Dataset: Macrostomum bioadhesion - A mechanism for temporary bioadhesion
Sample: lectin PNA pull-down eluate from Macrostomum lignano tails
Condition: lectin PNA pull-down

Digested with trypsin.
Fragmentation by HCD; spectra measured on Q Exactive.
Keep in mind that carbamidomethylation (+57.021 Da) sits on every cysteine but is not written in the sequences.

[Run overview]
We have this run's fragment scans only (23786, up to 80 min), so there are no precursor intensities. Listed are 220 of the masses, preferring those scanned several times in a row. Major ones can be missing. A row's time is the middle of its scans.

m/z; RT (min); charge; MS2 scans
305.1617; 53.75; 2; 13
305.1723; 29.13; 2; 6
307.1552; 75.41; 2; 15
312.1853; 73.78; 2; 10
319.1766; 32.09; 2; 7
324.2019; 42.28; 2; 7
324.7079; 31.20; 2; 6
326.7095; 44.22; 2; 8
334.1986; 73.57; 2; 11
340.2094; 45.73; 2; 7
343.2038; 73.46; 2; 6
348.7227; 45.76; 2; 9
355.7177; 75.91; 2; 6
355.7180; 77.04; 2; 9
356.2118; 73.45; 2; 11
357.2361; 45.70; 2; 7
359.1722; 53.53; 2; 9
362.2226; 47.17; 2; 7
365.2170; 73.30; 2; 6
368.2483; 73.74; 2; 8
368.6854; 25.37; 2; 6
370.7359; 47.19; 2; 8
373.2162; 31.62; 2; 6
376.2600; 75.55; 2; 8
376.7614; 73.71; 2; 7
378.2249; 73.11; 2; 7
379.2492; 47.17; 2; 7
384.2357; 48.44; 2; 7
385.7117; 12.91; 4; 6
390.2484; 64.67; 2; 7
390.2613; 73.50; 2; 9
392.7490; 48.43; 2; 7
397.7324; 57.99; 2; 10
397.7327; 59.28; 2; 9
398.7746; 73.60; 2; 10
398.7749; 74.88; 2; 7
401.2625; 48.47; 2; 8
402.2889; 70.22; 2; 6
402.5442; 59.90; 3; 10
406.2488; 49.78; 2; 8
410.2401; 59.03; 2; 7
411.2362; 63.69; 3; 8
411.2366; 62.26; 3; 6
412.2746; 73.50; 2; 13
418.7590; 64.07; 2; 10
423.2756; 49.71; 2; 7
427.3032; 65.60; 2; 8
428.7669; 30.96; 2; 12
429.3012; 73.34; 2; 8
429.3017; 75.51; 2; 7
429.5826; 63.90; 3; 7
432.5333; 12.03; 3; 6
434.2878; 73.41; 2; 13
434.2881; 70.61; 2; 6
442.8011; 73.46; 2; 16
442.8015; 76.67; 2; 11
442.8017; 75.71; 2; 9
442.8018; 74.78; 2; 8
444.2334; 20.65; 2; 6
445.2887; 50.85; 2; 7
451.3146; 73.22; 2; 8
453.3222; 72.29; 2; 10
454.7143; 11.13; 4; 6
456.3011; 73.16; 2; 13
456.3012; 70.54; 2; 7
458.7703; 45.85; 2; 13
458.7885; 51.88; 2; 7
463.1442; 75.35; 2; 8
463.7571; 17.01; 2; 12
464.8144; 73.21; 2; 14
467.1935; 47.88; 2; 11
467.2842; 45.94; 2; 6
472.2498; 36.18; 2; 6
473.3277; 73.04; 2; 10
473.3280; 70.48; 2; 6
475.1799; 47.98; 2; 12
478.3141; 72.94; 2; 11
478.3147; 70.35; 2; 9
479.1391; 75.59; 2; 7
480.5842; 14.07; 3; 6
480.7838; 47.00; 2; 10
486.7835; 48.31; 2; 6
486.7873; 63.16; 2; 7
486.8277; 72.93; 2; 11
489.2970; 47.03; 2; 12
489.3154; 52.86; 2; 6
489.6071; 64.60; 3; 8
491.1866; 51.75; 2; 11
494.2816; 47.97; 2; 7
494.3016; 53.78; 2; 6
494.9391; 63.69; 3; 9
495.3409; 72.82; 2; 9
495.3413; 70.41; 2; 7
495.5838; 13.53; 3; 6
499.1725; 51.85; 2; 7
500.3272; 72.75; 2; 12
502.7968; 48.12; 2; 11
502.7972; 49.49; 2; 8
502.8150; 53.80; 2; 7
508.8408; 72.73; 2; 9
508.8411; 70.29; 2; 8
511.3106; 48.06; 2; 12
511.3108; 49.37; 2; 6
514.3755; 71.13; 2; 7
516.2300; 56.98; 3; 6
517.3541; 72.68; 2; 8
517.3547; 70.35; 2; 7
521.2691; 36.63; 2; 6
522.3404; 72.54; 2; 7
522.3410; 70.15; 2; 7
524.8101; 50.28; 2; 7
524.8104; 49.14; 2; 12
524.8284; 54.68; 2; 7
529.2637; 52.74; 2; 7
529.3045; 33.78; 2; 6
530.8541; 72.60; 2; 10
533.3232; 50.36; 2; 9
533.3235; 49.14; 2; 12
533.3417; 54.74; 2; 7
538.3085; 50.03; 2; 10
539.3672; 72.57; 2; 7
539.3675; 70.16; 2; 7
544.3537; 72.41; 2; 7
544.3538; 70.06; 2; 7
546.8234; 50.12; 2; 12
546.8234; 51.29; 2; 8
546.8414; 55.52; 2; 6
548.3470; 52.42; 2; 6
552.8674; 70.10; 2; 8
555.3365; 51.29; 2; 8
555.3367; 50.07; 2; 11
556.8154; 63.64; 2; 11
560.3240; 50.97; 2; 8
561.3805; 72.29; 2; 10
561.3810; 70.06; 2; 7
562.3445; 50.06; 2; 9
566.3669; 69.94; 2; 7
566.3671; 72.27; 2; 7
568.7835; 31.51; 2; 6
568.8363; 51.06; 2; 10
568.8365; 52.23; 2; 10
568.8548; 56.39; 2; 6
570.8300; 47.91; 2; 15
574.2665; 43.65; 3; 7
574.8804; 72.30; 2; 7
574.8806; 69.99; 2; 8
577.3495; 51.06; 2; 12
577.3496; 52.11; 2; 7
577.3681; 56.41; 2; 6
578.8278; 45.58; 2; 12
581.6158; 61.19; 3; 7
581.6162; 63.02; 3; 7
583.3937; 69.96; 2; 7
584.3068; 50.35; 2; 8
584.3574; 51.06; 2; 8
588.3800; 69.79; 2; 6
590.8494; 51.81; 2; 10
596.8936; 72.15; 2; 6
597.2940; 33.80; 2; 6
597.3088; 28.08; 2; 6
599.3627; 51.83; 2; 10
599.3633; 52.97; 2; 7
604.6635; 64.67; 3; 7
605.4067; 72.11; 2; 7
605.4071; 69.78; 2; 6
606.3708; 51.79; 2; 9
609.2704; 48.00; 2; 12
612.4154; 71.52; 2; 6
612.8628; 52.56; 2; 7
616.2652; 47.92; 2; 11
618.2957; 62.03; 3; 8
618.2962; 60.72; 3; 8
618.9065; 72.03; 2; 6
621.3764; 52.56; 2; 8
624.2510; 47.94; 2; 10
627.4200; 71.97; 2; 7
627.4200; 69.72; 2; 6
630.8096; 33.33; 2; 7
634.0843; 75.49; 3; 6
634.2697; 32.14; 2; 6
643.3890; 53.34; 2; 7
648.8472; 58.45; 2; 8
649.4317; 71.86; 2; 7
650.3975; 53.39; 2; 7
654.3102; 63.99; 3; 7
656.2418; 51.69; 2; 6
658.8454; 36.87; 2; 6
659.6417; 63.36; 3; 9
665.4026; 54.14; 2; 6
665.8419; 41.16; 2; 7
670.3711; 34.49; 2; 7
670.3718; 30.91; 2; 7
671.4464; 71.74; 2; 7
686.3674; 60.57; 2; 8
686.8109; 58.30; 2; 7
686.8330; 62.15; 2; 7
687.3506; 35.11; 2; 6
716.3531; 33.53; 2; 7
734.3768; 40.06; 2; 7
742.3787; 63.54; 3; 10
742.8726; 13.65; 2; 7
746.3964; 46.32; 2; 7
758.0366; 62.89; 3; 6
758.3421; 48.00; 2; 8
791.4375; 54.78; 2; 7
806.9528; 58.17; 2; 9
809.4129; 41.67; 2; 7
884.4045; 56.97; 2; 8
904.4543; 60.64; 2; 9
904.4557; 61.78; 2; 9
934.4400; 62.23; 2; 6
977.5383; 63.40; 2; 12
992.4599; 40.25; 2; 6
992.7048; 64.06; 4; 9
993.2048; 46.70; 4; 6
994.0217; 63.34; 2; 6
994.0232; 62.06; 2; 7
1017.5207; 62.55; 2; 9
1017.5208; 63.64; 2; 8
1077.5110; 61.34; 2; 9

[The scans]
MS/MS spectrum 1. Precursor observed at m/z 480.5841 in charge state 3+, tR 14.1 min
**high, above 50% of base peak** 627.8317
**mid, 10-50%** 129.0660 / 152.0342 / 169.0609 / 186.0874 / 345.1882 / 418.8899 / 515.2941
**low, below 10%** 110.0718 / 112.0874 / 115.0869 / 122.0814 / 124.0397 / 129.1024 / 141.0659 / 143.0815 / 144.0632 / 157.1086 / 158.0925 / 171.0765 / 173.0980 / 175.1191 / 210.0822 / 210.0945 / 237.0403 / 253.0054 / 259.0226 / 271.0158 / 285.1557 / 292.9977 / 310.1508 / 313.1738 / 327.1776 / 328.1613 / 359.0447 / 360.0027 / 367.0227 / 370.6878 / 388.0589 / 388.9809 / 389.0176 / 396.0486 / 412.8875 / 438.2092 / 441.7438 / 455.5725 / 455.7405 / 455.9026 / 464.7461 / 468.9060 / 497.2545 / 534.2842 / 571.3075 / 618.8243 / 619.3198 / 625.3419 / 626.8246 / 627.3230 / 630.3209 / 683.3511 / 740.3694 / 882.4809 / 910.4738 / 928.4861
Best match: GQP(ox)GRP(ox)GKDGLP(ox)GR
Confidence: 75%
Alternatives: -
Protein: Fibrillar collagen NC1 domain-containing protein (BOX15_Mlig031998g1, A0A267E7W1), if the peptide is right
Interpreted peaks: 175.1191 y1 +R; 345.1882 y3 +P(ox)G; 173.0980 y3(2+); 515.2941 y5 +GL; 630.3209 y6 +D; 928.4861 y9 +P(ox)GK; 464.7461 y9(2+); 571.3075 y11(2+) +GR; 627.8317 y12(2+) +P(ox); 418.8899 y12(3+); 186.0874 b2 +GQ; 157.1086 y1-18; 327.1776 y3-18; 328.1613 y3-17; 910.4738 y9-18; 455.7405 y9-18(2+); 534.2842 y10-17(2+); 618.8243 y12-18(2+); 619.3198 y12-17(2+); 683.3511 y13-17(2+); 169.0609 b2-17; 158.0925 a2; 143.0815 internal P(ox)G-28; 171.0765 internal P(ox)G; 625.3419 internal P(ox)GRP(ox)GK; 112.0874 Imm-R-17

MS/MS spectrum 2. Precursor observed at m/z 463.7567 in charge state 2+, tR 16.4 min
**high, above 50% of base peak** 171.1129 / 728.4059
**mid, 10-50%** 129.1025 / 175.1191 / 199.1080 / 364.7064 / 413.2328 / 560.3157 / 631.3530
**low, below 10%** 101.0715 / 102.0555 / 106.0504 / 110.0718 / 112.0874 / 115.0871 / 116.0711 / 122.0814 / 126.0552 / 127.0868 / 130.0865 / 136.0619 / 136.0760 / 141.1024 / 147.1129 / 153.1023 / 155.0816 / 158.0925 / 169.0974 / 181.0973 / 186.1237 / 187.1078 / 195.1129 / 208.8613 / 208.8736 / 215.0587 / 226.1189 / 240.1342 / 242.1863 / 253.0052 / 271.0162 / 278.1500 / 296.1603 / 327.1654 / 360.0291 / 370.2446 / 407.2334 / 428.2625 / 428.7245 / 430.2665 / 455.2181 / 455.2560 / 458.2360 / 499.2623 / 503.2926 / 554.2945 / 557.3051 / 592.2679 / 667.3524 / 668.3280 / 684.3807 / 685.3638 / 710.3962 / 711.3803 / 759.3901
Best match: TPPAGTQVR
Confidence: 99%
Alternatives: -
Protein: Uncharacterized protein (BOX15_Mlig004483g1, A0A267ELJ2)
Interpreted peaks: 175.1191 y1 +R; 503.2926 y4 +TQV; 560.3157 y5 +G; 631.3530 y6 +A; 728.4059 y7 +P; 364.7064 y7(2+); 413.2328 y8(2+) +P; 199.1080 b2 +TP; 296.1603 b3 +P; 158.0925 y1-17; 710.3962 y7-18; 711.3803 y7-17; 181.0973 b2-18; 278.1500 b3-18; 171.1129 a2; 141.1024 internal PA-28; 169.0974 internal PA; 195.1129 internal PP; 226.1189 internal PAG; 327.1654 internal PAGT; 554.2945 internal PAGTQV; 101.0715 Imm-Q; 112.0874 Imm-R-17

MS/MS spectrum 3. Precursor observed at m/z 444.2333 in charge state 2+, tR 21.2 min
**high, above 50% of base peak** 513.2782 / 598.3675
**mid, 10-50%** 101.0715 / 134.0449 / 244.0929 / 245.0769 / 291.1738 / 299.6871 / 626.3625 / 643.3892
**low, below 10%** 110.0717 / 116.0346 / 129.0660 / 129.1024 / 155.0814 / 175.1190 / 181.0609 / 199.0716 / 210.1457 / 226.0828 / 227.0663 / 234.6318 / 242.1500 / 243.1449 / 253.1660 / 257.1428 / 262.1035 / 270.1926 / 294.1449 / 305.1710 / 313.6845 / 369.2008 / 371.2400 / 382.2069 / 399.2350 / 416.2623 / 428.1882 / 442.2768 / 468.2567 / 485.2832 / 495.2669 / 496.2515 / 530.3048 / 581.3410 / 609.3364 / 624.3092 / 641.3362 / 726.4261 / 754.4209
Best match: LRENIQD
Confidence: 98%
Alternatives: -
Protein: glycogenin glucosyltransferase (A0A1I8I0Q4)
Interpreted peaks: 134.0449 y1 +D; 262.1035 y2 +Q; 270.1926 b2 +LR; 399.2350 b3 +E; 513.2782 b4 +N; 257.1428 b4(2+); 626.3625 b5 +I; 313.6845 b5(2+); 754.4209 b6 +Q; 116.0346 y1-18; 244.0929 y2-18; 245.0769 y2-17; 253.1660 b2-17; 382.2069 b3-17; 495.2669 b4-18; 496.2515 b4-17; 609.3364 b5-17; 305.1710 b5-17(2+); 369.2008 b6-17(2+); 371.2400 a3; 485.2832 a4; 598.3675 a5; 726.4261 a6; 242.1500 internal IQ; 101.0715 Imm-Q

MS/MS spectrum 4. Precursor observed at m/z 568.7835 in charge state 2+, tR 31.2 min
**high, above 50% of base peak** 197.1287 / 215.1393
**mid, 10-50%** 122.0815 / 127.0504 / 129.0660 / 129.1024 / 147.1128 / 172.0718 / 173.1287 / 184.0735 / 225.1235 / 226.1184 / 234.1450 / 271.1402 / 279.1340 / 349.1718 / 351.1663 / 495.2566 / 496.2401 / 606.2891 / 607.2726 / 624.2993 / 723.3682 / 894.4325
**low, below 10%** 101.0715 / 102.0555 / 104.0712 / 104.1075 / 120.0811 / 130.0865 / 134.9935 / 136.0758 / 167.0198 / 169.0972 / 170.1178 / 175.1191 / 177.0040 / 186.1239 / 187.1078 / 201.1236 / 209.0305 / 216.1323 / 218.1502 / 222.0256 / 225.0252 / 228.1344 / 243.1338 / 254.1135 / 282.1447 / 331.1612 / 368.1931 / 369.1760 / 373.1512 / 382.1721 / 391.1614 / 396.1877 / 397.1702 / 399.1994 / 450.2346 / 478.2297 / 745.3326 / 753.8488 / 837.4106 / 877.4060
Best match: EIGNVQFDSK
Confidence: 99%
Alternatives: -
Protein: Paramyosin (A0A1I8JI03)
Interpreted peaks: 147.1128 y1 +K; 234.1450 y2 +S; 349.1718 y3 +D; 496.2401 y4 +F; 624.2993 y5 +Q; 723.3682 y6 +V; 837.4106 y7 +N; 894.4325 y8 +G; 243.1338 b2 +EI; 129.1024 y1-18; 130.0865 y1-17; 216.1323 y2-18; 331.1612 y3-18; 478.2297 y4-18; 606.2891 y5-18; 607.2726 y5-17; 877.4060 y8-17; 225.1235 b2-18; 282.1447 b3-18; 396.1877 b4-18; 397.1702 b4-17; 495.2566 b5-18; 102.0555 a1; 215.1393 a2; 172.0718 internal GN; 228.1344 internal VQ; 271.1402 internal GNV; 391.1614 internal QFD; 399.1994 internal GNVQ; 101.0715 Imm-Q; 120.0811 Imm-F

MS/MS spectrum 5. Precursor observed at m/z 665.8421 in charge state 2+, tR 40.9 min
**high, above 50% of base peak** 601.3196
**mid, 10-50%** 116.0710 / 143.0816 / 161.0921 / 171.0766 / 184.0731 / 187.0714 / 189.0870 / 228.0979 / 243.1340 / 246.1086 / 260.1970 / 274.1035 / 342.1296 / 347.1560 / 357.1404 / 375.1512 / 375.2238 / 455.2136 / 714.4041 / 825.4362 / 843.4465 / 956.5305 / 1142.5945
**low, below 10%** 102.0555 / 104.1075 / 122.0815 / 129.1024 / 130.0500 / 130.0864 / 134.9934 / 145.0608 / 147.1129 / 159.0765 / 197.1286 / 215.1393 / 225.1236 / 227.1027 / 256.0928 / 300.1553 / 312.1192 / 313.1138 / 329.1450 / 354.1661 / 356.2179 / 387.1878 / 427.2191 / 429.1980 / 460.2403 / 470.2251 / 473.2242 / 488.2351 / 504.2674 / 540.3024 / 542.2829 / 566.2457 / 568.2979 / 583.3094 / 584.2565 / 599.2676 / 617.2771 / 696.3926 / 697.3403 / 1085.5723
Best match: TSGEIELPEDLK
Confidence: 99%
Alternatives: -
Protein: VWFD domain-containing protein (A0A1I8JE62)
Interpreted peaks: 147.1129 y1 +K; 260.1970 y2 +L; 375.2238 y3 +D; 504.2674 y4 +E; 601.3196 y5 +P; 714.4041 y6 +L; 843.4465 y7 +E; 956.5305 y8 +I; 1085.5723 y9 +E; 1142.5945 y10 +G; 189.0870 b2 +TS; 246.1086 b3 +G; 375.1512 b4 +E; 488.2351 b5 +I; 617.2771 b6 +E; 129.1024 y1-18; 130.0864 y1-17; 583.3094 y5-18; 696.3926 y6-18; 825.4362 y7-18; 171.0766 b2-18; 228.0979 b3-18; 357.1404 b4-18; 470.2251 b5-18; 599.2676 b6-18; 161.0921 a2; 347.1560 a4; 460.2403 a5; 145.0608 internal SG; 159.0765 internal GE-28; 187.0714 internal GE; 215.1393 internal EI-28; 225.1236 internal EI-18; 227.1027 internal PE; 243.1340 internal EI; 256.0928 internal SGE-18; 274.1035 internal SGE; 300.1553 internal GEI; 342.1296 internal PED; 356.2179 internal IEL; 387.1878 internal SGEI; 429.1980 internal GEIE; 455.2136 internal LPED; 102.0555 Imm-E

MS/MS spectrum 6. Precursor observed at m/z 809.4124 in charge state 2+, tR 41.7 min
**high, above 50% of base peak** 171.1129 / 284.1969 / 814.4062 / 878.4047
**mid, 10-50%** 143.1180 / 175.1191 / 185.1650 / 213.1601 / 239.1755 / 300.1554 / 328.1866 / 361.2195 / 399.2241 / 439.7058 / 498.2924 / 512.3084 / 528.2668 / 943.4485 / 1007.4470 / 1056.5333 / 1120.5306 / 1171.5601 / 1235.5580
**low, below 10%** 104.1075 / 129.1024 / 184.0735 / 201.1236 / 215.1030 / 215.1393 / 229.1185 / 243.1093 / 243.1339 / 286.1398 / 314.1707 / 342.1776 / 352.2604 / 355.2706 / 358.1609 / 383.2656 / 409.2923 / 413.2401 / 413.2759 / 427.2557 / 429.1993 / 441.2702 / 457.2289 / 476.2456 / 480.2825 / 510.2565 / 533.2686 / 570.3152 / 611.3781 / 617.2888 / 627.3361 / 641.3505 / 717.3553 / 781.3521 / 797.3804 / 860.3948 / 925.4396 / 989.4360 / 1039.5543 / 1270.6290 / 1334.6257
Best match: AVLVDLEPGTM(ox)DSVR
Confidence: 99%
Alternatives: -
Protein: Tubulin beta chain (A0A1I8FZR8)
Interpreted peaks: 175.1191 y1 +R; 361.2195 y3 +SV; 476.2456 y4 +D; 781.3521 y7 +GTM(ox); 878.4047 y8 +P; 439.7058 y8(2+); 1007.4470 y9 +E; 1120.5306 y10 +L; 1235.5580 y11 +D; 1334.6257 y12 +V; 171.1129 b2 +AV; 284.1969 b3 +L; 383.2656 b4 +V; 498.2924 b5 +D; 611.3781 b6 +L; 717.3553 y7-64; 814.4062 y8-64; 860.3948 y8-18; 943.4485 y9-64; 989.4360 y9-18; 1056.5333 y10-64; 1171.5601 y11-64; 1270.6290 y12-64; 480.2825 b5-18; 143.1180 a2; 355.2706 a4; 185.1650 internal VL-28; 201.1236 internal DL-28; 213.1601 internal VL; 215.1030 internal VD; 215.1393 internal LE-28; 229.1185 internal DL; 243.1339 internal LE; 328.1866 internal LVD; 358.1609 internal DLE; 427.2557 internal VLVD; 441.2702 internal LVDL; 457.2289 internal VDLE

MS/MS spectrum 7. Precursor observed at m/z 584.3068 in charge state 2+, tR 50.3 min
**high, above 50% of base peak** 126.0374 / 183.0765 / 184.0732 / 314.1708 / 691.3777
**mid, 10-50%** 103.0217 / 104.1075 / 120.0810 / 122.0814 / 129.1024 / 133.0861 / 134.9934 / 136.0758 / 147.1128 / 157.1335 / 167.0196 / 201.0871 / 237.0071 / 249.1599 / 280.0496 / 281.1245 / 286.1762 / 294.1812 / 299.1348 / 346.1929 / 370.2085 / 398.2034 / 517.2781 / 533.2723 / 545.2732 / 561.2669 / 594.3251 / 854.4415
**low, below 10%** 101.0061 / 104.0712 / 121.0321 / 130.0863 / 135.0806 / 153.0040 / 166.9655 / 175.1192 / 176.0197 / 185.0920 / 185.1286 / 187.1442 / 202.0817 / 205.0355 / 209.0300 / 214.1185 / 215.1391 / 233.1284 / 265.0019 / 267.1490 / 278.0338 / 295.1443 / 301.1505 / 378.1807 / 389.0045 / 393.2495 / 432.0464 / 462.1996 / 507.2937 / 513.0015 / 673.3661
Best match: (ac)-SALYPSNVFK
Confidence: 99%
Alternatives: -
Protein: SHSP domain-containing protein (BOX15_Mlig011207g2, A0A267EKQ7)
Interpreted peaks: 147.1128 y1 +K; 294.1812 y2 +F; 393.2495 y3 +V; 507.2937 y4 +N; 594.3251 y5 +S; 691.3777 y6 +P; 346.1929 y6(2+); 854.4415 y7 +Y; 201.0871 b2 +(ac)-SA; 314.1708 b3 +L; 129.1024 y1-18; 130.0863 y1-17; 673.3661 y6-18; 183.0765 b2-18; 286.1762 a3; 157.1335 internal AL-28; 184.0732 internal SN-18; 185.0920 internal PS; 185.1286 internal AL; 202.0817 internal SN; 214.1185 internal NV; 281.1245 internal PSN-18; 299.1348 internal PSN; 301.1505 internal SNV; 398.2034 internal PSNV; 462.1996 internal YPSN; 545.2732 internal PSNVF; 120.0810 Imm-F; 136.0758 Imm-Y

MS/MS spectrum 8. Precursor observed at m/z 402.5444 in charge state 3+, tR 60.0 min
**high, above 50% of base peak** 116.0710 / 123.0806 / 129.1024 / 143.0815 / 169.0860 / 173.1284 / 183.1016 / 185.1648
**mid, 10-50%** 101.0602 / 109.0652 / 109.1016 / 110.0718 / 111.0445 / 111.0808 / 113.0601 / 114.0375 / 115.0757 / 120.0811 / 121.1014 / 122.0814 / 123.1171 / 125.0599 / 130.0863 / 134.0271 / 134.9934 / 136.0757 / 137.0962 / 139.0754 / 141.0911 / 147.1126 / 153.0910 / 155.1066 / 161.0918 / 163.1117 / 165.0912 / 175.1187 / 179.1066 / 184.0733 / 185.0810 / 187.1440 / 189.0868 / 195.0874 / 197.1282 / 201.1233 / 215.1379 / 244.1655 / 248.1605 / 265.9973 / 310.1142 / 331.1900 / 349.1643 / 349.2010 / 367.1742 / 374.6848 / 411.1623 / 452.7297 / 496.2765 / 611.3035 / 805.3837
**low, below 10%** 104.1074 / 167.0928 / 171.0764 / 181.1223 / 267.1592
Best match: STLVGHDTFTK
Confidence: 99%
Alternatives: -
Protein: Streptavidin (P22629, Streptomyces avidinii), a common contaminant
Interpreted peaks: 147.1126 y1 +K; 248.1605 y2 +T; 496.2765 y4 +TF; 611.3035 y5 +D; 374.6848 y6(2+) +H; 805.3837 y7 +G; 452.7297 y8(2+) +V; 189.0868 b2 +ST; 129.1024 y1-18; 130.0863 y1-17; 116.0710 y2-17(2+); 171.0764 b2-18; 161.0918 a2; 310.1142 internal GHD; 411.1623 internal GHDT; 110.0718 Imm-H; 120.0811 Imm-F

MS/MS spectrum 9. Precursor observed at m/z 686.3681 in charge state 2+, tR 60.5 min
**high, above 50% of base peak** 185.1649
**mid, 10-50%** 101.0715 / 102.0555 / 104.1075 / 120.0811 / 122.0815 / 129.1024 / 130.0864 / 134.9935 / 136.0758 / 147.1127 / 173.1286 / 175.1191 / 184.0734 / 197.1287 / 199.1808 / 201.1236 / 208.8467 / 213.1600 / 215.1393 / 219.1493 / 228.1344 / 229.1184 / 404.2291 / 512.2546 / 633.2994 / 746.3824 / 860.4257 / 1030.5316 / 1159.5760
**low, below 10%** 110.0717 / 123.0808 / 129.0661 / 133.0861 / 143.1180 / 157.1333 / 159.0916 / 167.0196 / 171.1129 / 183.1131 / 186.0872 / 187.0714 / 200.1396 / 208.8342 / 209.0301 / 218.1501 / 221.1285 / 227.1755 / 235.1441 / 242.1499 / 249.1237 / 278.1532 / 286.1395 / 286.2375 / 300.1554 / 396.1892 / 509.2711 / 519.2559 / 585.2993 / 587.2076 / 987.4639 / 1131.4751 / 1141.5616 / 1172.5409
Best match: IVEGLNLNDWAK
Confidence: 99%
Alternatives: -
Protein: Malate dehydrogenase (A0A1I8HCV7)
Interpreted peaks: 147.1127 y1 +K; 218.1501 y2 +A; 404.2291 y3 +W; 519.2559 y4 +D; 633.2994 y5 +N; 746.3824 y6 +L; 860.4257 y7 +N; 1030.5316 y9 +GL; 1159.5760 y10 +E; 213.1600 b2 +IV; 129.1024 y1-18; 130.0864 y1-17; 200.1396 y2-18; 201.1236 y2-17; 1141.5616 y10-18; 185.1649 a2; 286.1395 internal VEG; 300.1554 internal EGL; 102.0555 Imm-E; 159.0916 Imm-W

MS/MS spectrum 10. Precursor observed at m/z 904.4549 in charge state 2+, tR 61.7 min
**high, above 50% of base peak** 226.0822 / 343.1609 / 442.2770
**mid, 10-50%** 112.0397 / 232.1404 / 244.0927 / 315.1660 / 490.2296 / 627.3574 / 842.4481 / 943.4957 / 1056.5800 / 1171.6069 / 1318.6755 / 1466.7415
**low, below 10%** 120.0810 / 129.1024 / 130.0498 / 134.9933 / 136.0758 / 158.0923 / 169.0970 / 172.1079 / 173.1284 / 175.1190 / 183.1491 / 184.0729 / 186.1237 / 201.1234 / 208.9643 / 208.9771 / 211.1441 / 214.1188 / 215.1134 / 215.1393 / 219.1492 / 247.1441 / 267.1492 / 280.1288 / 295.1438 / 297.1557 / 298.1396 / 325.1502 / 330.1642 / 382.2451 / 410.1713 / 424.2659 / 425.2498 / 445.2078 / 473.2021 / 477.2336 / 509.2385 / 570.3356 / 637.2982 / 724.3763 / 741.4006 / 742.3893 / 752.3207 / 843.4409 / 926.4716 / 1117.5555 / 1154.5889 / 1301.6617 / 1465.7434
Best match: (ac)-SNVFFDITTNGQPLGR
Confidence: 99%
Alternatives: -
Protein: peptidylprolyl isomerase (A0A1I8I3L9)
Interpreted peaks: 175.1190 y1 +R; 232.1404 y2 +G; 442.2770 y4 +PL; 570.3356 y5 +Q; 627.3574 y6 +G; 741.4006 y7 +N; 842.4481 y8 +T; 943.4957 y9 +T; 1056.5800 y10 +I; 1171.6069 y11 +D; 1318.6755 y12 +F; 1465.7434 y13 +F; 130.0498 b1 +(ac)-S; 244.0927 b2 +N; 343.1609 b3 +V; 490.2296 b4 +F; 637.2982 b5 +F; 752.3207 b6 +D; 158.0923 y1-17; 215.1134 y2-17; 424.2659 y4-18; 425.2498 y4-17; 724.3763 y7-17; 926.4716 y9-17; 1154.5889 y11-17; 226.0822 b2-18; 325.1502 b3-18; 473.2021 b4-17; 315.1660 a3; 183.1491 internal PL-28; 186.1237 internal NV-28; 211.1441 internal PL; 214.1188 internal NV; 215.1393 internal IT; 219.1492 internal VF-28; 247.1441 internal VF; 267.1492 internal FF-28; 295.1438 internal FF; 330.1642 internal DIT; 410.1713 internal FFD; 477.2336 internal FDIT; 509.2385 internal VFFD; 120.0810 Imm-F; 1466.7415 y13 13C

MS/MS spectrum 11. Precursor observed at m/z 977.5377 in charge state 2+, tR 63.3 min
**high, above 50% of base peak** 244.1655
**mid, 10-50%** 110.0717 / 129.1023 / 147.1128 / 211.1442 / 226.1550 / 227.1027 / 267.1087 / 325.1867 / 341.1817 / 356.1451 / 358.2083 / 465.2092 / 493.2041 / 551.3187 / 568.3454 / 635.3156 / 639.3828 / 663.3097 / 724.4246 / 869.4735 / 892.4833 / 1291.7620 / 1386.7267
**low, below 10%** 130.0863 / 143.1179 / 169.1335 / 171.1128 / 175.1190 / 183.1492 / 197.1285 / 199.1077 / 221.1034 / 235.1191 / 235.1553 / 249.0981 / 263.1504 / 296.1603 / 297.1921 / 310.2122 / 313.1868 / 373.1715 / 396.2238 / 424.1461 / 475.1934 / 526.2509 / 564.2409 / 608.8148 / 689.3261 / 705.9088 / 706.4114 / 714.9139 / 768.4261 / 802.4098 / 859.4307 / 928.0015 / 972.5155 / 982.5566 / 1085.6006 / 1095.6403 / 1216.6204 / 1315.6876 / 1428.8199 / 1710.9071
Best match: VAPEEHPVLLTEAPLNPK
Confidence: 99%
Alternatives: -
Protein: Actin (BOX15_Mlig032221g1, A0A267GD08)
Interpreted peaks: 147.1128 y1 +K; 244.1655 y2 +P; 358.2083 y3 +N; 568.3454 y5 +PL; 639.3828 y6 +A; 768.4261 y7 +E; 869.4735 y8 +T; 982.5566 y9 +L; 1095.6403 y10 +L; 1291.7620 y12 +PV; 1428.8199 y13 +H; 714.9139 y13(2+); 892.4833 y16(2+) +PEE; 928.0015 y17(2+) +A; 171.1128 b2 +VA; 526.2509 b5 +PEE; 663.3097 b6 +H; 859.4307 b8 +PV; 972.5155 b9 +L; 1085.6006 b10 +L; 1315.6876 b12 +TE; 1386.7267 b13 +A; 1710.9071 b16 +PLN; 129.1023 y1-18; 130.0863 y1-17; 226.1550 y2-18; 341.1817 y3-17; 551.3187 y5-17; 705.9088 y13-18(2+); 143.1179 a2; 635.3156 a6; 169.1335 internal PV-28; 183.1492 internal PL-28; 197.1285 internal PV; 199.1077 internal PE-28; 211.1442 internal PL; 227.1027 internal PE; 235.1191 internal HP; 249.0981 internal EH-18; 267.1087 internal EH; 310.2122 internal PVL; 325.1867 internal PLN; 356.1451 internal PEE; 396.2238 internal APLN; 493.2041 internal PEEH; 689.3261 internal PEEHPV; 110.0717 Imm-H; 706.4114 y13-18(2+) 13C

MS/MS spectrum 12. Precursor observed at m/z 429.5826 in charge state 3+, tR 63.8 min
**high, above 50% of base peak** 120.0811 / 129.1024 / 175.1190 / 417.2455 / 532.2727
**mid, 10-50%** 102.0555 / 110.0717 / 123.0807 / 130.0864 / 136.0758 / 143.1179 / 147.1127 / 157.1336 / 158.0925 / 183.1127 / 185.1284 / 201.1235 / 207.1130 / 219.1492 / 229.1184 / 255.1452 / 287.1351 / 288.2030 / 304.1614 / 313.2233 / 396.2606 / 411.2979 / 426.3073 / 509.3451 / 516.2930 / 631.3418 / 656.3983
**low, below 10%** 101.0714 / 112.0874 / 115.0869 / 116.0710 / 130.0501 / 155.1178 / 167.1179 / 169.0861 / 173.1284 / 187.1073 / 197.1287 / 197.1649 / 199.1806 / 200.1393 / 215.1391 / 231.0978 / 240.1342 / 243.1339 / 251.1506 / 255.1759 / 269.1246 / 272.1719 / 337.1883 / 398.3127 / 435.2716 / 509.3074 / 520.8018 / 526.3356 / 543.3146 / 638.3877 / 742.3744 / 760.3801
Best match: KLAITEVDLER
Confidence: 99%
Alternatives: -
Protein: Tropomyosin (A0A1I8HY95)
Interpreted peaks: 175.1190 y1 +R; 304.1614 y2 +E; 417.2455 y3 +L; 532.2727 y4 +D; 631.3418 y5 +V; 760.3801 y6 +E; 313.2233 b3 +KLA; 426.3073 b4 +I; 656.3983 b6 +TE; 158.0925 y1-17; 287.1351 y2-17; 742.3744 y6-18; 509.3451 b5-18; 255.1759 b5-18(2+); 638.3877 b6-18; 398.3127 a4; 102.0555 Imm-E; 112.0874 Imm-R-17

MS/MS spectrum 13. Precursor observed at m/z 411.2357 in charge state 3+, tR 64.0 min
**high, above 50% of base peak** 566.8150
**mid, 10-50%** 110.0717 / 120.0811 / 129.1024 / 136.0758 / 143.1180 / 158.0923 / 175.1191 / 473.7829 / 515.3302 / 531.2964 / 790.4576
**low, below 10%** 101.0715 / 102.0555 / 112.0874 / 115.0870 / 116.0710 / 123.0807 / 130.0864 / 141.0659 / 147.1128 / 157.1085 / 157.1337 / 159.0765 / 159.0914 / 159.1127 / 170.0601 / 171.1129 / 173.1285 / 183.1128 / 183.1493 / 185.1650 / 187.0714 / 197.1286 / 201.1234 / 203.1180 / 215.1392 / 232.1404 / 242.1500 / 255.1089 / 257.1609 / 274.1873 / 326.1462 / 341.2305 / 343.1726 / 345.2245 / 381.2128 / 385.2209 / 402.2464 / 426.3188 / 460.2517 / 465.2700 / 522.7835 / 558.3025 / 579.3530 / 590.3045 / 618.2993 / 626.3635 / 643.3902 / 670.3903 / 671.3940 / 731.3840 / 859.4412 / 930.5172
Best match: VADRFQLQVR
Confidence: 99%
Alternatives: -
Protein: Reverse transcriptase domain-containing protein (A0A1I8I7C3)
Interpreted peaks: 175.1191 y1 +R; 274.1873 y2 +V; 402.2464 y3 +Q; 515.3302 y4 +L; 643.3902 y5 +Q; 790.4576 y6 +F; 473.7829 y7(2+) +R; 531.2964 y8(2+) +D; 566.8150 y9(2+) +A; 171.1129 b2 +VA; 157.1085 y1-18; 158.0923 y1-17; 257.1609 y2-17; 385.2209 y3-17; 626.3635 y5-17; 465.2700 y7-17(2+); 522.7835 y8-17(2+); 558.3025 y9-17(2+); 143.1180 a2; 159.0765 internal AD-28; 187.0714 internal AD; 242.1500 internal QL; 343.1726 internal ADR; 101.0715 Imm-Q; 112.0874 Imm-R-17; 120.0811 Imm-F
Probable co-eluting peptide: RLAISEVDLGR [z=3] - 232.1404 y2; 341.2305 b3; 345.2245 y3; 460.2517 y4; 670.3903 b6

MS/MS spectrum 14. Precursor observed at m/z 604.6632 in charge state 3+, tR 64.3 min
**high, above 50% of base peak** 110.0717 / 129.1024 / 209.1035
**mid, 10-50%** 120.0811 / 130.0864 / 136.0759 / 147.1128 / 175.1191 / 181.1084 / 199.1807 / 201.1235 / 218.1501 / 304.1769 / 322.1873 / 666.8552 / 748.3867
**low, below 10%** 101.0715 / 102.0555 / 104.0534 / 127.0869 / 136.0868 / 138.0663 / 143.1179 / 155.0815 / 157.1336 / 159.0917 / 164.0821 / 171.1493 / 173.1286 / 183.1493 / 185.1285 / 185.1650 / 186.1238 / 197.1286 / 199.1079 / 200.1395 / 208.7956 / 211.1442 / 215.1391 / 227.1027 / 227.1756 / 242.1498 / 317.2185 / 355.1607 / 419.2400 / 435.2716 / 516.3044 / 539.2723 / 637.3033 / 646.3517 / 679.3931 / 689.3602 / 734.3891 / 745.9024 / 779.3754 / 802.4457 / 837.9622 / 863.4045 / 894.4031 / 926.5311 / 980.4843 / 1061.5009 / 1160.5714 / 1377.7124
Best match: HALISGSDQGRPLYVAK
Confidence: 99%
Alternatives: -
Protein: Uncharacterized protein (BOX15_Mlig020479g1, A0A267ETW0)
Interpreted peaks: 147.1128 y1 +K; 218.1501 y2 +A; 317.2185 y3 +V; 516.3044 y9(2+); 1377.7124 y13; 689.3602 y13(2+); 745.9024 y14(2+) +I; 802.4457 y15(2+) +L; 837.9622 y16(2+) +A; 209.1035 b2 +HA; 322.1873 b3 +L; 435.2716 b4 +I; 666.8552 b13(2+); 748.3867 b14(2+) +Y; 129.1024 y1-18; 130.0864 y1-17; 200.1395 y2-18; 201.1235 y2-17; 304.1769 b3-18; 181.1084 a2; 157.1336 internal AL-28; 183.1493 internal PL-28; 185.1285 internal AL; 199.1807 internal LI-28; 211.1442 internal PL; 227.1756 internal LI; 101.0715 Imm-Q; 110.0717 Imm-H; 136.0759 Imm-Y

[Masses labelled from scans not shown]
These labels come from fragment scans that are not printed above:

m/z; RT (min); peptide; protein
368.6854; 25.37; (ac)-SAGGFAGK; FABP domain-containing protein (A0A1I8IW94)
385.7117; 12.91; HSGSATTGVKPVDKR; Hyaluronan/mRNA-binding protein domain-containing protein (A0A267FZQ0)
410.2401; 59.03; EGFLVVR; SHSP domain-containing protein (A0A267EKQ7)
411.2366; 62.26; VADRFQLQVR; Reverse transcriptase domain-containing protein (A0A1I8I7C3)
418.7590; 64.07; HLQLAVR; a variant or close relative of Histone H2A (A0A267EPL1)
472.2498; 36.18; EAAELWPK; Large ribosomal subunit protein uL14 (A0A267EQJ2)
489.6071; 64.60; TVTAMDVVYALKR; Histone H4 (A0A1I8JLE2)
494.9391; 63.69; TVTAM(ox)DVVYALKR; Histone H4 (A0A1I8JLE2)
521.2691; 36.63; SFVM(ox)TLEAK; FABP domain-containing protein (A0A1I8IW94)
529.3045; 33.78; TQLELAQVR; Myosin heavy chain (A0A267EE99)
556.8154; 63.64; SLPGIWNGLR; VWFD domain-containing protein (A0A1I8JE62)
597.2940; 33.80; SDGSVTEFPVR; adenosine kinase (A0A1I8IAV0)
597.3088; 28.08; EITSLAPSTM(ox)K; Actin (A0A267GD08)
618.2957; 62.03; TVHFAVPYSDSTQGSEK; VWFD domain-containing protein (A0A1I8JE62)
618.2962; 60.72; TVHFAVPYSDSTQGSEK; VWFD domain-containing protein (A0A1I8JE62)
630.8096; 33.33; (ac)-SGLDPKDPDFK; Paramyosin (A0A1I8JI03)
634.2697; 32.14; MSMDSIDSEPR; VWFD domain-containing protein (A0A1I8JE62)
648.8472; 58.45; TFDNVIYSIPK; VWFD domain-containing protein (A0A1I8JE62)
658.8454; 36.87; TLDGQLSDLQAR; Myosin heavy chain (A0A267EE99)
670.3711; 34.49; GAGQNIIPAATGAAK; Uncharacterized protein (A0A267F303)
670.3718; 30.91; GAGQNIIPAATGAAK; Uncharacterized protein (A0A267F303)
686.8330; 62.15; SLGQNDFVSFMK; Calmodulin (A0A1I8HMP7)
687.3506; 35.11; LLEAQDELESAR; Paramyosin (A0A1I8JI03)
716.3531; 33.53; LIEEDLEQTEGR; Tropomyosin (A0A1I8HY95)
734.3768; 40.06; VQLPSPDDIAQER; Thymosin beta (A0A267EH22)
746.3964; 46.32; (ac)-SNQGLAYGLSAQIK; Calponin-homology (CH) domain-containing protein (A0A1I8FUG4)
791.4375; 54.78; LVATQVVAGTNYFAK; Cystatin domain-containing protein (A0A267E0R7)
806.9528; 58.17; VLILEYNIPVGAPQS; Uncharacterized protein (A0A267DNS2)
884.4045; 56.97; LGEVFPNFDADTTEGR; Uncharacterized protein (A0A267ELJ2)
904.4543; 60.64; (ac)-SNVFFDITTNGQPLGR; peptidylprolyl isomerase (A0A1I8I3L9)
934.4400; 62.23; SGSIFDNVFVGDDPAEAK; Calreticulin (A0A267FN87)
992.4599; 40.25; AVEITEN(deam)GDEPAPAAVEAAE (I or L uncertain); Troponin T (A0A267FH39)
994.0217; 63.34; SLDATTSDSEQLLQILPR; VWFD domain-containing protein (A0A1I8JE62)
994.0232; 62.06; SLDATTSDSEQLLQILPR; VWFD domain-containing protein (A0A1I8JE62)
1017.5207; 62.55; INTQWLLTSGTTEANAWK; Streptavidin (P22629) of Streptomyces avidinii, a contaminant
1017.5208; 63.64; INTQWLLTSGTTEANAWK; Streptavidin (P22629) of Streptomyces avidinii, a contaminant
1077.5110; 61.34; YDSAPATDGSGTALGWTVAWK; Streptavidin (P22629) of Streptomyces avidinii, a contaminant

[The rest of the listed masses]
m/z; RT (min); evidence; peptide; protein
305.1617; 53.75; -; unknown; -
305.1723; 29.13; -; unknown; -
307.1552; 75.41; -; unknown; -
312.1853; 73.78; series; probably a PEG-type polymer or detergent, in a series with steps of C2H4O; -
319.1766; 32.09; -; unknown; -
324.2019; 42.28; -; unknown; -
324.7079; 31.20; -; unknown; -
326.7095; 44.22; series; probably a PEG-type polymer or detergent, in a series with steps of C2H4O; -
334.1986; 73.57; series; probably a PEG-type polymer or detergent, in a series with steps of C2H4O; -
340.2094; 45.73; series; probably a PEG-type polymer or detergent, in a series with steps of C2H4O; -
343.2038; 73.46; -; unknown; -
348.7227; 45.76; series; probably a PEG-type polymer or detergent, in a series with steps of C2H4O; -
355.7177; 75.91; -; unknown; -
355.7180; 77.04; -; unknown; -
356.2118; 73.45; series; probably a PEG-type polymer or detergent, in a series with steps of C2H4O; -
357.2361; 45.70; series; probably a PEG-type polymer or detergent, in a series with steps of C2H4O; -
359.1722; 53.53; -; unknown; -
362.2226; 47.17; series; probably a PEG-type polymer or detergent, in a series with steps of C2H4O; -
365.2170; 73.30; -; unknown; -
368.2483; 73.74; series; probably a PEG-type polymer or detergent, in a series with steps of C2H4O; -
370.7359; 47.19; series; probably a PEG-type polymer or detergent, in a series with steps of C2H4O; -
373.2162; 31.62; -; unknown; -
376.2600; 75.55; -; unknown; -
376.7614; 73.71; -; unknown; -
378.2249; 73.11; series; probably a PEG-type polymer or detergent, in a series with steps of C2H4O; -
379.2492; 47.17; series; probably a PEG-type polymer or detergent, in a series with steps of C2H4O; -
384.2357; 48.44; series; probably a PEG-type polymer or detergent, in a series with steps of C2H4O; -
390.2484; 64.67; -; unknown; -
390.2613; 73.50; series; probably a PEG-type polymer or detergent, in a series with steps of C2H4O; -
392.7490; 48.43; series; probably a PEG-type polymer or detergent, in a series with steps of C2H4O; -
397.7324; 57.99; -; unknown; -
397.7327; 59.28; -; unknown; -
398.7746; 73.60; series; probably a PEG-type polymer or detergent, in a series with steps of C2H4O; -
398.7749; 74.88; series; probably a PEG-type polymer or detergent, in a series with steps of C2H4O; -
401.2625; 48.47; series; probably a PEG-type polymer or detergent, in a series with steps of C2H4O; -
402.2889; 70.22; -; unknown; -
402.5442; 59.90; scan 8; STLVGHDTFTK; Streptavidin (P22629) of Streptomyces avidinii, a contaminant
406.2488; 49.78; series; probably a PEG-type polymer or detergent, in a series with steps of C2H4O; -
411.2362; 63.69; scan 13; VADRFQLQVR; Reverse transcriptase domain-containing protein (A0A1I8I7C3)
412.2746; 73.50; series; probably a PEG-type polymer or detergent, in a series with steps of C2H4O; -
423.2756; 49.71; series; probably a PEG-type polymer or detergent, in a series with steps of C2H4O; -
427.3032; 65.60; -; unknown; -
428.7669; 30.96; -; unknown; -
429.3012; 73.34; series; probably a PEG-type polymer or detergent, in a series with steps of C2H4O; -
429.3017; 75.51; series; probably a PEG-type polymer or detergent, in a series with steps of C2H4O; -
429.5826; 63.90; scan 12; KLAITEVDLER; Tropomyosin (A0A1I8HY95)
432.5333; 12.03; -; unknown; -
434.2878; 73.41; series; probably a PEG-type polymer or detergent, in a series with steps of C2H4O; -
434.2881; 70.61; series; probably a PEG-type polymer or detergent, in a series with steps of C2H4O; -
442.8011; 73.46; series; probably a PEG-type polymer or detergent, in a series with steps of C2H4O; -
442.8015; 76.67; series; probably a PEG-type polymer or detergent, in a series with steps of C2H4O; -
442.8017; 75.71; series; probably a PEG-type polymer or detergent, in a series with steps of C2H4O; -
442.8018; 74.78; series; probably a PEG-type polymer or detergent, in a series with steps of C2H4O; -
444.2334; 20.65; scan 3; LRENIQD; glycogenin glucosyltransferase (A0A1I8I0Q4)
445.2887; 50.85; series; probably a PEG-type polymer or detergent, in a series with steps of C2H4O; -
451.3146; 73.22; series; probably a PEG-type polymer or detergent, in a series with steps of C2H4O; -
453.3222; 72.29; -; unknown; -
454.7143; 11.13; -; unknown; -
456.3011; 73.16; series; probably a PEG-type polymer or detergent, in a series with steps of C2H4O; -
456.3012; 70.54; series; probably a PEG-type polymer or detergent, in a series with steps of C2H4O; -
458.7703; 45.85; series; probably a PEG-type polymer or detergent, in a series with steps of C2H4O; -
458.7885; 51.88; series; probably a PEG-type polymer or detergent, in a series with steps of C2H4O; -
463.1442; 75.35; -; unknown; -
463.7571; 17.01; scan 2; TPPAGTQVR; Uncharacterized protein (A0A267ELJ2)
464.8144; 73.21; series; probably a PEG-type polymer or detergent, in a series with steps of C2H4O; -
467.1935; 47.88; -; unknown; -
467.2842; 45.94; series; probably a PEG-type polymer or detergent, in a series with steps of C2H4O; -
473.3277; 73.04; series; probably a PEG-type polymer or detergent, in a series with steps of C2H4O; -
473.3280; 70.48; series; probably a PEG-type polymer or detergent, in a series with steps of C2H4O; -
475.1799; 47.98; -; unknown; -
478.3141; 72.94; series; probably a PEG-type polymer or detergent, in a series with steps of C2H4O; -
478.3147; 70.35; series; probably a PEG-type polymer or detergent, in a series with steps of C2H4O; -
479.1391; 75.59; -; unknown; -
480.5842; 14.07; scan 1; GQP(ox)GRP(ox)GKDGLP(ox)GR (uncertain); Fibrillar collagen NC1 domain-containing protein (A0A267E7W1), if the peptide is right
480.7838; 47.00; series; probably a PEG-type polymer or detergent, in a series with steps of C2H4O; -
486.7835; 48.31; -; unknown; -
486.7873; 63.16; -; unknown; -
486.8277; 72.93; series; probably a PEG-type polymer or detergent, in a series with steps of C2H4O; -
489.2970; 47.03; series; probably a PEG-type polymer or detergent, in a series with steps of C2H4O; -
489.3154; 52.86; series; probably a PEG-type polymer or detergent, in a series with steps of C2H4O; -
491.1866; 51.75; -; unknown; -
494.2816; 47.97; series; probably a PEG-type polymer or detergent, in a series with steps of C2H4O; -
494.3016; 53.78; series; probably a PEG-type polymer or detergent, in a series with steps of C2H4O; -
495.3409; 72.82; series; probably a PEG-type polymer or detergent, in a series with steps of C2H4O; -
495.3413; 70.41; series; probably a PEG-type polymer or detergent, in a series with steps of C2H4O; -
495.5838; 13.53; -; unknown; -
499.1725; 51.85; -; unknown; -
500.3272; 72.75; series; probably a PEG-type polymer or detergent, in a series with steps of C2H4O; -
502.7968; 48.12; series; probably a PEG-type polymer or detergent, in a series with steps of C2H4O; -
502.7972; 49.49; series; probably a PEG-type polymer or detergent, in a series with steps of C2H4O; -
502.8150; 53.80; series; probably a PEG-type polymer or detergent, in a series with steps of C2H4O; -
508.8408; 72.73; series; probably a PEG-type polymer or detergent, in a series with steps of C2H4O; -
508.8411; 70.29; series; probably a PEG-type polymer or detergent, in a series with steps of C2H4O; -
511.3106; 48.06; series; probably a PEG-type polymer or detergent, in a series with steps of C2H4O; -
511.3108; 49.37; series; probably a PEG-type polymer or detergent, in a series with steps of C2H4O; -
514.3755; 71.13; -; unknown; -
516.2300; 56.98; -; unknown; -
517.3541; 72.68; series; probably a PEG-type polymer or detergent, in a series with steps of C2H4O; -
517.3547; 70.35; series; probably a PEG-type polymer or detergent, in a series with steps of C2H4O; -
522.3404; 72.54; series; probably a PEG-type polymer or detergent, in a series with steps of C2H4O; -
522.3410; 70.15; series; probably a PEG-type polymer or detergent, in a series with steps of C2H4O; -
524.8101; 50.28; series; probably a PEG-type polymer or detergent, in a series with steps of C2H4O; -
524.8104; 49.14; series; probably a PEG-type polymer or detergent, in a series with steps of C2H4O; -
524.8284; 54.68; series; probably a PEG-type polymer or detergent, in a series with steps of C2H4O; -
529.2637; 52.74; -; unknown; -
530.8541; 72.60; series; probably a PEG-type polymer or detergent, in a series with steps of C2H4O; -
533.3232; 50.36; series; probably a PEG-type polymer or detergent, in a series with steps of C2H4O; -
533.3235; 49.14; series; probably a PEG-type polymer or detergent, in a series with steps of C2H4O; -
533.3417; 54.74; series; probably a PEG-type polymer or detergent, in a series with steps of C2H4O; -
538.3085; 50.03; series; probably a PEG-type polymer or detergent, in a series with steps of C2H4O; -
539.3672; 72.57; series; probably a PEG-type polymer or detergent, in a series with steps of C2H4O; -
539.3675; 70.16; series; probably a PEG-type polymer or detergent, in a series with steps of C2H4O; -
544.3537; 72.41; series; probably a PEG-type polymer or detergent, in a series with steps of C2H4O; -
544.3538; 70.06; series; probably a PEG-type polymer or detergent, in a series with steps of C2H4O; -
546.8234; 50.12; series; probably a PEG-type polymer or detergent, in a series with steps of C2H4O; -
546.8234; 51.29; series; probably a PEG-type polymer or detergent, in a series with steps of C2H4O; -
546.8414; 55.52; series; probably a PEG-type polymer or detergent, in a series with steps of C2H4O; -
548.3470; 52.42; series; probably a PEG-type polymer or detergent, in a series with steps of C2H4O; -
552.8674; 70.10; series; probably a PEG-type polymer or detergent, in a series with steps of C2H4O; -
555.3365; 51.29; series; probably a PEG-type polymer or detergent, in a series with steps of C2H4O; -
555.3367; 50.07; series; probably a PEG-type polymer or detergent, in a series with steps of C2H4O; -
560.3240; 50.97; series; probably a PEG-type polymer or detergent, in a series with steps of C2H4O; -
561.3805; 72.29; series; probably a PEG-type polymer or detergent, in a series with steps of C2H4O; -
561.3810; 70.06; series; probably a PEG-type polymer or detergent, in a series with steps of C2H4O; -
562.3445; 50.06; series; probably a PEG-type polymer or detergent, in a series with steps of C2H4O; -
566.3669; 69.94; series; probably a PEG-type polymer or detergent, in a series with steps of C2H4O; -
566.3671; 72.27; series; probably a PEG-type polymer or detergent, in a series with steps of C2H4O; -
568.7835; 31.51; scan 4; EIGNVQFDSK; Paramyosin (A0A1I8JI03)
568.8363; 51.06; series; probably a PEG-type polymer or detergent, in a series with steps of C2H4O; -
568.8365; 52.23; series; probably a PEG-type polymer or detergent, in a series with steps of C2H4O; -
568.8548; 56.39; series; probably a PEG-type polymer or detergent, in a series with steps of C2H4O; -
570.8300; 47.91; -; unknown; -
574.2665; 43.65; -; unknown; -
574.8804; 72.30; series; probably a PEG-type polymer or detergent, in a series with steps of C2H4O; -
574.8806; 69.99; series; probably a PEG-type polymer or detergent, in a series with steps of C2H4O; -
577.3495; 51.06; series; probably a PEG-type polymer or detergent, in a series with steps of C2H4O; -
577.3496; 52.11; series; probably a PEG-type polymer or detergent, in a series with steps of C2H4O; -
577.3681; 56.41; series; probably a PEG-type polymer or detergent, in a series with steps of C2H4O; -
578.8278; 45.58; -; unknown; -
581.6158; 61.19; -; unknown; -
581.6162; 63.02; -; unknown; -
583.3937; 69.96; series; probably a PEG-type polymer or detergent, in a series with steps of C2H4O; -
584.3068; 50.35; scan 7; (ac)-SALYPSNVFK; SHSP domain-containing protein (A0A267EKQ7)
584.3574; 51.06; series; probably a PEG-type polymer or detergent, in a series with steps of C2H4O; -
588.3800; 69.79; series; probably a PEG-type polymer or detergent, in a series with steps of C2H4O; -
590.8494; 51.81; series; probably a PEG-type polymer or detergent, in a series with steps of C2H4O; -
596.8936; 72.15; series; probably a PEG-type polymer or detergent, in a series with steps of C2H4O; -
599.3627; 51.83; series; probably a PEG-type polymer or detergent, in a series with steps of C2H4O; -
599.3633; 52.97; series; probably a PEG-type polymer or detergent, in a series with steps of C2H4O; -
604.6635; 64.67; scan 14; HALISGSDQGRPLYVAK; Uncharacterized protein (A0A267ETW0)
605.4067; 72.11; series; probably a PEG-type polymer or detergent, in a series with steps of C2H4O; -
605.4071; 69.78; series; probably a PEG-type polymer or detergent, in a series with steps of C2H4O; -
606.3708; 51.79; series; probably a PEG-type polymer or detergent, in a series with steps of C2H4O; -
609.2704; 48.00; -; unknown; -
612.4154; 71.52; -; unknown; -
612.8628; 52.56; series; probably a PEG-type polymer or detergent, in a series with steps of C2H4O; -
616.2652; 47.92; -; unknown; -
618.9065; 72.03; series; probably a PEG-type polymer or detergent, in a series with steps of C2H4O; -
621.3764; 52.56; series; probably a PEG-type polymer or detergent, in a series with steps of C2H4O; -
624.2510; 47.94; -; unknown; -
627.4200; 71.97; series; probably a PEG-type polymer or detergent, in a series with steps of C2H4O; -
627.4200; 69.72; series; probably a PEG-type polymer or detergent, in a series with steps of C2H4O; -
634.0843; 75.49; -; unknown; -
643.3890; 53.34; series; probably a PEG-type polymer or detergent, in a series with steps of C2H4O; -
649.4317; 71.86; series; probably a PEG-type polymer or detergent, in a series with steps of C2H4O; -
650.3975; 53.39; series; probably a PEG-type polymer or detergent, in a series with steps of C2H4O; -
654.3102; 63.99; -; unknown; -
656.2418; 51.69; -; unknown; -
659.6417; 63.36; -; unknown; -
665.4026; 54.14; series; probably a PEG-type polymer or detergent, in a series with steps of C2H4O; -
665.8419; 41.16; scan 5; TSGEIELPEDLK; VWFD domain-containing protein (A0A1I8JE62)
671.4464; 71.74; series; probably a PEG-type polymer or detergent, in a series with steps of C2H4O; -
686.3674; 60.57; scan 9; IVEGLNLNDWAK; Malate dehydrogenase (A0A1I8HCV7)
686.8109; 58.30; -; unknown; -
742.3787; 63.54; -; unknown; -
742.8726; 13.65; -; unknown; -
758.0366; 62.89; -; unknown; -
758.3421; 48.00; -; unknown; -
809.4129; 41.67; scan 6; AVLVDLEPGTM(ox)DSVR; Tubulin beta chain (A0A1I8FZR8)
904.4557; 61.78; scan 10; (ac)-SNVFFDITTNGQPLGR; peptidylprolyl isomerase (A0A1I8I3L9)
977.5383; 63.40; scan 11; VAPEEHPVLLTEAPLNPK; Actin (A0A267GD08)
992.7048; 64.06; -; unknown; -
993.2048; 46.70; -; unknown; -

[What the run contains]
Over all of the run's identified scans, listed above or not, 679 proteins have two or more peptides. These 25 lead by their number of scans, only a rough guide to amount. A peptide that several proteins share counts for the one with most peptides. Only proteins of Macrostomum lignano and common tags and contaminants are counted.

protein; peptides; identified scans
VWFD domain-containing protein (A0A1I8JE62); 106; 561
FABP domain-containing protein (A0A1I8IW94); 18; 377
Paramyosin (A0A1I8JI03); 123; 367
Histone H4 (A0A1I8JLE2); 12; 318
Trypsin (P00761, Sus scrofa), a common contaminant; 8; 296
Actin (BOX15_Mlig032221g1, A0A267GD08); 39; 291
Myosin heavy chain (BOX15_Mlig030327g1, A0A267EE99); 85; 224
Histone H2A (BOX15_Mlig006486g1, A0A267EPL1); 11; 223
Histone H2B (A0A1I8IDS8); 9; 220
Protein disulfide-isomerase (A0A1I8HRX2); 33; 167
Tropomyosin (A0A1I8HY95); 41; 154
VWFD domain-containing protein (BOX15_Mlig008746g5, A0A267G4B8); 64; 153
ATP synthase subunit alpha (A0A1I8I806); 23; 149
Tubulin beta chain (A0A1I8FZR8); 23; 146
SH3 domain-containing protein (BOX15_Mlig018154g1, A0A267GU25); 90; 142
Streptavidin (P22629, Streptomyces avidinii), a common contaminant; 4; 139
Uncharacterized protein (BOX15_Mlig010720g2, A0A267EM05); 62; 137
Elongation factor 1-alpha (A0A1I8GGZ6); 23; 137
Histone H3 (BOX15_Mlig007297g1, A0A267ER72); 7; 123
BiP (A0A1I8H5I1); 41; 122
Adenosylhomocysteinase (BOX15_Mlig007282g1, A0A267DL78); 20; 118
Uncharacterized protein (BOX15_Mlig005713g3, A0A267ERG1); 22; 115
14_3_3 domain-containing protein (A0A1I8IT57); 22; 103
Heat shock cognate 71 kDa protein (A0A1I8I9V9); 25; 100
Tubulin alpha chain (BOX15_Mlig013123g1, A0A267HAR4); 18; 97